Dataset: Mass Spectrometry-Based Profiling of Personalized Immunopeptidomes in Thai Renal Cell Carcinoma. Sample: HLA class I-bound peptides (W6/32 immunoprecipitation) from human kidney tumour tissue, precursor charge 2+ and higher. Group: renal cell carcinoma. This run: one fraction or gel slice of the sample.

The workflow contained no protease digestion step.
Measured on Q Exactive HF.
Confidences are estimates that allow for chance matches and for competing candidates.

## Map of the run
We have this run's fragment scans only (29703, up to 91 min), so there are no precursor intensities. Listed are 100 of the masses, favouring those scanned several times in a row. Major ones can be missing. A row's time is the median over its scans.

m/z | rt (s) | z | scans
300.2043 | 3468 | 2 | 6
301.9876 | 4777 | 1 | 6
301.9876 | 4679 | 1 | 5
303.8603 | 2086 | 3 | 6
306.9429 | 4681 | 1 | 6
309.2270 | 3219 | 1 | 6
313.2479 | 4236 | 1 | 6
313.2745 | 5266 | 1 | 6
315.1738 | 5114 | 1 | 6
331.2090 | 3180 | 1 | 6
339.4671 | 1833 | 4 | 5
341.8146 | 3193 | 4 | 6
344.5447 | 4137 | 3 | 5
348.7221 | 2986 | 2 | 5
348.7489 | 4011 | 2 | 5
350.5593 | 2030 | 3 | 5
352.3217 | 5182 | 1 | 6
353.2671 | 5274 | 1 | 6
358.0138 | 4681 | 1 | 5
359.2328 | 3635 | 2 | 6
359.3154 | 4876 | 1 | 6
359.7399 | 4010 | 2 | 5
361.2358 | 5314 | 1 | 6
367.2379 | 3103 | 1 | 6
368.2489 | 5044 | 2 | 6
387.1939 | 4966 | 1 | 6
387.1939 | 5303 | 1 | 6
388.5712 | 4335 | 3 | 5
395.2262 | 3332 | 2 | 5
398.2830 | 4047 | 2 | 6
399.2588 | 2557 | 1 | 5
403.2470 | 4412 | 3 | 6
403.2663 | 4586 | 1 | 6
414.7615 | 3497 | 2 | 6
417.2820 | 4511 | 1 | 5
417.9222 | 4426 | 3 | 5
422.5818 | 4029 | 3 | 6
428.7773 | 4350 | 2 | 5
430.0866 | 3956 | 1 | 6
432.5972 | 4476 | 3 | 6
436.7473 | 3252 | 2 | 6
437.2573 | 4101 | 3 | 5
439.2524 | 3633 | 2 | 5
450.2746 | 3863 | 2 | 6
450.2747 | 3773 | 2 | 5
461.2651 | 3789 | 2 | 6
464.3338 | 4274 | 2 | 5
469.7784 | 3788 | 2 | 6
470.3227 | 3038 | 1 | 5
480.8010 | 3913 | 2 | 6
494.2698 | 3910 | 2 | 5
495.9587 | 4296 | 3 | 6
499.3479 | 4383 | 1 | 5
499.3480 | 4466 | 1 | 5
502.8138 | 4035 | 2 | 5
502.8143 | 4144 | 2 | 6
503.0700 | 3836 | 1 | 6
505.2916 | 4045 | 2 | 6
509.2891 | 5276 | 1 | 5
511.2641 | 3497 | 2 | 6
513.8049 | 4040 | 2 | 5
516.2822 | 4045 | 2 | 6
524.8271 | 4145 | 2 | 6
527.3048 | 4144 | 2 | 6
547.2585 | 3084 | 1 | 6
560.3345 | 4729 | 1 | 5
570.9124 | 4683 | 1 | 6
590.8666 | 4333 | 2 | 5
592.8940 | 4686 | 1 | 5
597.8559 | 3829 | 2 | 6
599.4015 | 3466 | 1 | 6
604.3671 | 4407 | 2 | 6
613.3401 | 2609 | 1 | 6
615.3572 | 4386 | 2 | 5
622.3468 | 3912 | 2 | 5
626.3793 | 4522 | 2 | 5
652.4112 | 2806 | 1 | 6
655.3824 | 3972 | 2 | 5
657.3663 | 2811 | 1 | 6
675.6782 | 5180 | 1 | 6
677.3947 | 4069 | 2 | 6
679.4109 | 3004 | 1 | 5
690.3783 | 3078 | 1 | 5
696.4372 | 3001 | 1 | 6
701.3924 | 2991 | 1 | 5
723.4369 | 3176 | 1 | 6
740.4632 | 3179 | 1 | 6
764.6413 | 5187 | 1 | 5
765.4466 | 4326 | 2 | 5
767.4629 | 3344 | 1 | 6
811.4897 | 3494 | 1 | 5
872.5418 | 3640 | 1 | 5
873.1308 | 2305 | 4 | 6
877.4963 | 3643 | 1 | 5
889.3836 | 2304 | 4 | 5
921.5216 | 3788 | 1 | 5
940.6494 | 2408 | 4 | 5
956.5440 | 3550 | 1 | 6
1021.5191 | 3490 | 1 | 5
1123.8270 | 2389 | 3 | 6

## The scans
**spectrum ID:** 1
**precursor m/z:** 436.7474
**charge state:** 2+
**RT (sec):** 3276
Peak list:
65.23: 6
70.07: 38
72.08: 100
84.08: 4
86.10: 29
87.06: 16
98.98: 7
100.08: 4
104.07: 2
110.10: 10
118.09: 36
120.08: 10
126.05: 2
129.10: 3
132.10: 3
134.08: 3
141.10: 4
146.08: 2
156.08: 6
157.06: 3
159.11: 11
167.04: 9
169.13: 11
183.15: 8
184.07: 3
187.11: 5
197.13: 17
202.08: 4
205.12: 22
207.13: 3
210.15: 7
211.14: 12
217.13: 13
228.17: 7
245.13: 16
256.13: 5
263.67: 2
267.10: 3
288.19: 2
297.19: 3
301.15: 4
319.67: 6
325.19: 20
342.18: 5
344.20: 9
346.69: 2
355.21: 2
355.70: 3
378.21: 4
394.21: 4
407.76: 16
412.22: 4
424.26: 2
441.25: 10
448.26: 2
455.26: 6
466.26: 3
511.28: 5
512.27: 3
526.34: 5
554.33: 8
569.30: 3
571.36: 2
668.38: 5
Suggested sequence: VPFPLNSV - secure, 99%
From: GPI ethanolamine phosphate transferase 1 (PIGN, O95427)
Annotated peaks:
70.07,imm(P)
72.08,imm(V)
86.10,imm(L/I)
87.06,imm(N)
100.08,y1-H2O
118.09,y1
120.08,imm(F)
169.13,a2
183.15,int(PL-CO)
184.07,int(NS-H2O)
187.11,y2-H2O
197.13,b2
202.08,int(NS)
205.12,y2
211.14,int(PL)
217.13,int(PF-CO)
245.13,int(PF)
301.15,y3-H2O
325.19,int(PLN)
342.18,int(PFP)
344.20,b3
412.22,int(PLNS)
441.25,b4
455.26,int(PFPL)
511.28,y5-H2O
512.27,y5-NH3
526.34,a5
554.33,b5
668.38,b6

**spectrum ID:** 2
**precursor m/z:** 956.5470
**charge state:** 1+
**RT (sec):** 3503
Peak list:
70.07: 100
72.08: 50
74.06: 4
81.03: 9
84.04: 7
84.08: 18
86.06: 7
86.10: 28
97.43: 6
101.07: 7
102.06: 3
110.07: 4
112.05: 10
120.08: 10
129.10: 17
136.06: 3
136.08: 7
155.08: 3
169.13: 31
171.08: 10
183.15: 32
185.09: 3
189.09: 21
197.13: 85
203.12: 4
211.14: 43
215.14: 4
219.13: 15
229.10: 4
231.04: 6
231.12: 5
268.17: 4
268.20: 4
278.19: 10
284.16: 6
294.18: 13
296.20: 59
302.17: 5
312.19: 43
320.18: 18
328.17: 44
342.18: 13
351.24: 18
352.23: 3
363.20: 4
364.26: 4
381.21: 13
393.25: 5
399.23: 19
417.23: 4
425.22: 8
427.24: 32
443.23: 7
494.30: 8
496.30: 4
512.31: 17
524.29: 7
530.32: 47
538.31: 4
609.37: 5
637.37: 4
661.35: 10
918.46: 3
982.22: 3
Suggested sequence: VPVMPLTSI - secure, 99%
From: Zinc finger CCCH domain-containing protein 7A (ZC3H7A, Q8IWR0)
Annotated peaks:
70.07,imm(P)
72.08,imm(V)
74.06,imm(T)
86.10,imm(L/I)
169.13,a2
171.08,int(TS-H2O)
183.15,int(PL-CO)
189.09,int(TS)
197.13,b2
203.12,int(VM-CO)
211.14,int(PL)
215.14,int(LT)
219.13,y2
229.10,int(MP)
231.12,int(VM)
268.20,a3
294.18,int(PLT-H2O)
296.20,b3
302.17,y3-H2O
312.19,int(PLT)
320.18,y3
328.17,int(PVM)
342.18,int(MPL)
425.22,int(PVMP)
427.24,b4
443.23,int(MPLT)
496.30,a5
512.31,y5-H2O
524.29,b5
530.32,y5
538.31,int(PVMPL)
637.37,b6
661.35,y6

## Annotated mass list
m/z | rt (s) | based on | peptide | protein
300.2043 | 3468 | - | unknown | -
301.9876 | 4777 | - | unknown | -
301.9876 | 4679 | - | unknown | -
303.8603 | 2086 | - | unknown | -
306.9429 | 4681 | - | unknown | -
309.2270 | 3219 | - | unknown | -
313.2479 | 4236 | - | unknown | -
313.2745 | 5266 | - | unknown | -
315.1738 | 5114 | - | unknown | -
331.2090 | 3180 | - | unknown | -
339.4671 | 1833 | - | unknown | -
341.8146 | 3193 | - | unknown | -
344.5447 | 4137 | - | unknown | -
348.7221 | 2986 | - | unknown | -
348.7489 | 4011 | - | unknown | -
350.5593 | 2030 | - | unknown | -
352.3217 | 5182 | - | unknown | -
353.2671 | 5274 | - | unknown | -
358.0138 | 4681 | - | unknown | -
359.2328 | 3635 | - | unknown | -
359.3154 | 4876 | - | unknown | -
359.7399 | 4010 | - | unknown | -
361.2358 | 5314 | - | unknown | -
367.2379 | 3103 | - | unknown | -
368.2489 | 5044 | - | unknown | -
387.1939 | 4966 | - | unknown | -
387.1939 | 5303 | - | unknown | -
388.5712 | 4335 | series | probably a PEG-type polymer or detergent, one of a series 44.026 Da apart in neutral mass | -
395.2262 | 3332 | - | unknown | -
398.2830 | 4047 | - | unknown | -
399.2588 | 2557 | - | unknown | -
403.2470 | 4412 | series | probably a PEG-type polymer or detergent, one of a series 44.026 Da apart in neutral mass | -
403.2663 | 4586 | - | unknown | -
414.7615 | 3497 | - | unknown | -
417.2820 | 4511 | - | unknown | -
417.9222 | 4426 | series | probably a PEG-type polymer or detergent, one of a series 44.026 Da apart in neutral mass | -
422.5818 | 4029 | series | probably a PEG-type polymer or detergent, one of a series 44.026 Da apart in neutral mass | -
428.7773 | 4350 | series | probably a PEG-type polymer or detergent, one of a series 44.026 Da apart in neutral mass | -
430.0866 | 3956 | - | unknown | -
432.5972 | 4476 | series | probably a PEG-type polymer or detergent, one of a series 44.026 Da apart in neutral mass | -
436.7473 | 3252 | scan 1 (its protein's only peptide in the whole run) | VPFPLNSV | PIGN (rests on one peptide)
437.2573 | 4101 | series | probably a PEG-type polymer or detergent, one of a series 44.026 Da apart in neutral mass | -
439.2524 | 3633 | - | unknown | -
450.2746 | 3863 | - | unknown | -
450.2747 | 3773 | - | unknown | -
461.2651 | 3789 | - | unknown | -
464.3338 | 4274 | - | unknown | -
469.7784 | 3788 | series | probably a PEG-type polymer or detergent, one of a series 44.026 Da apart in neutral mass | -
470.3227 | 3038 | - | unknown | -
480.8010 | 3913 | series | probably a PEG-type polymer or detergent, one of a series 44.026 Da apart in neutral mass | -
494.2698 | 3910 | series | probably a PEG-type polymer or detergent, one of a series 44.026 Da apart in neutral mass | -
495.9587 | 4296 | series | probably a PEG-type polymer or detergent, one of a series 44.026 Da apart in neutral mass | -
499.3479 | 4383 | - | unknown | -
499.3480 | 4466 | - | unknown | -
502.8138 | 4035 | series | probably a PEG-type polymer or detergent, one of a series 44.026 Da apart in neutral mass | -
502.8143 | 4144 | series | probably a PEG-type polymer or detergent, one of a series 44.026 Da apart in neutral mass | -
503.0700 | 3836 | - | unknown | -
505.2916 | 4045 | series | probably a PEG-type polymer or detergent, one of a series 44.026 Da apart in neutral mass | -
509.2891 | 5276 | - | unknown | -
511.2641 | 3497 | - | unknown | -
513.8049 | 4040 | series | probably a PEG-type polymer or detergent, one of a series 44.026 Da apart in neutral mass | -
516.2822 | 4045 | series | probably a PEG-type polymer or detergent, one of a series 44.026 Da apart in neutral mass | -
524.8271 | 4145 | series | probably a PEG-type polymer or detergent, one of a series 44.026 Da apart in neutral mass | -
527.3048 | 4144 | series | probably a PEG-type polymer or detergent, one of a series 44.026 Da apart in neutral mass | -
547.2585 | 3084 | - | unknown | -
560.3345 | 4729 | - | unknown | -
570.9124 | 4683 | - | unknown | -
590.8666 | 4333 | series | probably a PEG-type polymer or detergent, one of a series 44.026 Da apart in neutral mass | -
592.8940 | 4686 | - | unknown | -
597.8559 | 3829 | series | probably a PEG-type polymer or detergent, one of a series 44.026 Da apart in neutral mass | -
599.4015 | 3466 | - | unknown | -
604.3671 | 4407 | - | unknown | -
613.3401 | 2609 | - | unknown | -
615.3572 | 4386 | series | probably a PEG-type polymer or detergent, one of a series 44.026 Da apart in neutral mass | -
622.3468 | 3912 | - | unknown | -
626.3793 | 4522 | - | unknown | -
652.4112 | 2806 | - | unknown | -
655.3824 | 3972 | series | probably a PEG-type polymer or detergent, one of a series 44.026 Da apart in neutral mass | -
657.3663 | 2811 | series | probably a PEG-type polymer or detergent, one of a series 44.026 Da apart in neutral mass | -
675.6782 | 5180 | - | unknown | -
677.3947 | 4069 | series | probably a PEG-type polymer or detergent, one of a series 44.026 Da apart in neutral mass | -
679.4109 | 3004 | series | probably a PEG-type polymer or detergent, one of a series 44.026 Da apart in neutral mass | -
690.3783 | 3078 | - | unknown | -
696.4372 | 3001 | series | probably a PEG-type polymer or detergent, one of a series 44.026 Da apart in neutral mass | -
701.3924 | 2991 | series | probably a PEG-type polymer or detergent, one of a series 44.026 Da apart in neutral mass | -
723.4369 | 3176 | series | probably a PEG-type polymer or detergent, one of a series 44.026 Da apart in neutral mass | -
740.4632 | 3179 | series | probably a PEG-type polymer or detergent, one of a series 44.026 Da apart in neutral mass | -
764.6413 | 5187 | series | probably a PEG-type polymer or detergent, one of a series 44.026 Da apart in neutral mass | -
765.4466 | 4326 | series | probably a PEG-type polymer or detergent, one of a series 44.026 Da apart in neutral mass | -
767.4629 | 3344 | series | probably a PEG-type polymer or detergent, one of a series 44.026 Da apart in neutral mass | -
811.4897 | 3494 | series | probably a PEG-type polymer or detergent, one of a series 44.026 Da apart in neutral mass | -
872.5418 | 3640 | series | probably a PEG-type polymer or detergent, one of a series 44.026 Da apart in neutral mass | -
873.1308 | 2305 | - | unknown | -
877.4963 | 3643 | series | probably a PEG-type polymer or detergent, one of a series 44.026 Da apart in neutral mass | -
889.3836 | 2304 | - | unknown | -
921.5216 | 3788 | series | probably a PEG-type polymer or detergent, one of a series 44.026 Da apart in neutral mass | -
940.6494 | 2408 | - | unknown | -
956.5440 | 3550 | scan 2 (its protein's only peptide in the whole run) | VPVMPLTSI | ZC3H7A (rests on one peptide)
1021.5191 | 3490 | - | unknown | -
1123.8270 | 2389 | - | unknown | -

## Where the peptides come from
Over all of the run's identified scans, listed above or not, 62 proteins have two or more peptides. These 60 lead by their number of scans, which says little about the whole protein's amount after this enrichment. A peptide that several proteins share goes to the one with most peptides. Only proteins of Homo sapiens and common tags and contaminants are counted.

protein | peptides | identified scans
Plexin-A1 (PLXNA1, Q9UIW2) (or a close relative) | 4 | 15
UDP-N-acetylglucosamine--peptide N-acetylglucosaminyltransferase 110 kDa subunit (OGT, O15294) | 2 | 12
Prolyl hydroxylase EGLN3 (EGLN3, Q9H6Z9) | 2 | 10
Dynein light chain roadblock-type 1 (DYNLRB1, Q9NP97) | 2 | 9
E3 ubiquitin-protein ligase UBR4 (UBR4, Q5T4S7) | 2 | 9
NADPH oxidase 2 (CYBB, P04839) | 2 | 8
Keratin, type I cytoskeletal 18 (KRT18, P05783) | 2 | 8
Translocon-associated protein subunit alpha (SSR1, P43307) | 2 | 8
Chloride intracellular channel protein 4 (CLIC4, Q9Y696) | 2 | 7
Signal peptidase complex catalytic subunit SEC11A (SEC11A, P67812) (or a close relative) | 2 | 7
Intermembrane lipid transfer protein VPS13C (VPS13C, Q709C8) | 3 | 6
Guanylate-binding protein 3 (GBP3, Q9H0R5) | 2 | 6
DNA damage-binding protein 1 (DDB1, Q16531) | 4 | 5
Utrophin (UTRN, P46939) | 3 | 5
ATP-dependent RNA helicase DHX15 (DHX15, O43143) | 2 | 5
Basigin (BSG, P35613) | 2 | 5
Cytoplasmic dynein 1 heavy chain 1 (DYNC1H1, Q14204) | 3 | 4
Spectrin alpha chain, non-erythrocytic 1 (SPTAN1, Q13813) | 3 | 4
Guanine nucleotide-binding protein G(I)/G(S)/G(T) subunit beta-2 (GNB2, P62879) (or a close relative) | 2 | 4
Myotubularin (MTM1, Q13496) | 2 | 4
Sodium-dependent phosphate transport protein 4 (SLC17A3, O00476) | 2 | 4
Probable ATP-dependent RNA helicase DDX6 (DDX6, P26196) | 2 | 4
Complement C4-A (C4A, P0C0L4) (or a close relative) | 2 | 4
Homeodomain-interacting protein kinase 2 (HIPK2, Q9H2X6) | 2 | 4
Multifunctional methyltransferase subunit TRM112-like protein (TRMT112, Q9UI30) | 2 | 4
NFX1-type zinc finger-containing protein 1 (ZNFX1, Q9P2E3) | 2 | 4
GAS2-like protein 3 (GAS2L3, Q86XJ1) | 2 | 4
Lysine-specific demethylase 5C (KDM5C, P41229) (or a close relative) | 3 | 3
E3 ubiquitin-protein ligase RNF213 (RNF213, Q63HN8) | 3 | 3
Neuroblast differentiation-associated protein AHNAK (AHNAK, Q09666) | 3 | 3
Nesprin-1 (SYNE1, Q8NF91) | 3 | 3
Interferon-induced 35 kDa protein (IFI35, P80217) | 3 | 3
Spatacsin (SPG11, Q96JI7) | 3 | 3
Calnexin (CANX, P27824) | 2 | 3
Stalled ribosome sensor GCN1 (GCN1, Q92616) | 2 | 3
DNA topoisomerase 2-alpha (TOP2A, P11388) (or a close relative) | 2 | 3
E3 ubiquitin-protein ligase HECW2 (HECW2, Q9P2P5) | 2 | 3
Vimentin (VIM, P08670) | 2 | 3
Kelch-like protein 13 (KLHL13, Q9P2N7) | 2 | 3
Serine--tRNA ligase, cytoplasmic (SARS1, P49591) | 2 | 3
Actin-related protein 10 (ACTR10, Q9NZ32) | 2 | 3
Endothelial PAS domain-containing protein 1 (EPAS1, Q99814) | 2 | 3
Cyclic AMP-responsive element-binding protein 3 (CREB3, O43889) | 2 | 2
Heterogeneous nuclear ribonucleoprotein Q (SYNCRIP, O60506) | 2 | 2
Kelch-like protein 8 (KLHL8, Q9P2G9) | 2 | 2
Procollagen-lysine,2-oxoglutarate 5-dioxygenase 2 (PLOD2, O00469) | 2 | 2
Retinoblastoma-associated protein (RB1, P06400) | 2 | 2
Zinc finger ZZ-type and EF-hand domain-containing protein 1 (ZZEF1, O43149) | 2 | 2
Cytokine-like nuclear factor N-PAC (GLYR1, Q49A26) | 2 | 2
Hypoxia-inducible factor 1-alpha (HIF1A, Q16665) | 2 | 2
Epiplakin (EPPK1, P58107) | 2 | 2
Poly [ADP-ribose] polymerase 1 (PARP1, P09874) | 2 | 2
Programmed cell death 6-interacting protein (PDCD6IP, Q8WUM4) | 2 | 2
DNA-directed RNA polymerase II subunit RPB1 (POLR2A, P24928) | 2 | 2
Sodium/myo-inositol cotransporter (SLC5A3, P53794) | 2 | 2
Cytoplasmic FMR1-interacting protein 1 (CYFIP1, Q7L576) | 2 | 2
Eukaryotic translation initiation factor 3 subunit L (EIF3L, Q9Y262) | 2 | 2
Tight junction protein 2 (TJP2, Q9UDY2) | 2 | 2
CCR4-NOT transcription complex subunit 1 (CNOT1, A5YKK6) | 2 | 2
Dynactin subunit 1 (DCTN1, Q14203) | 2 | 2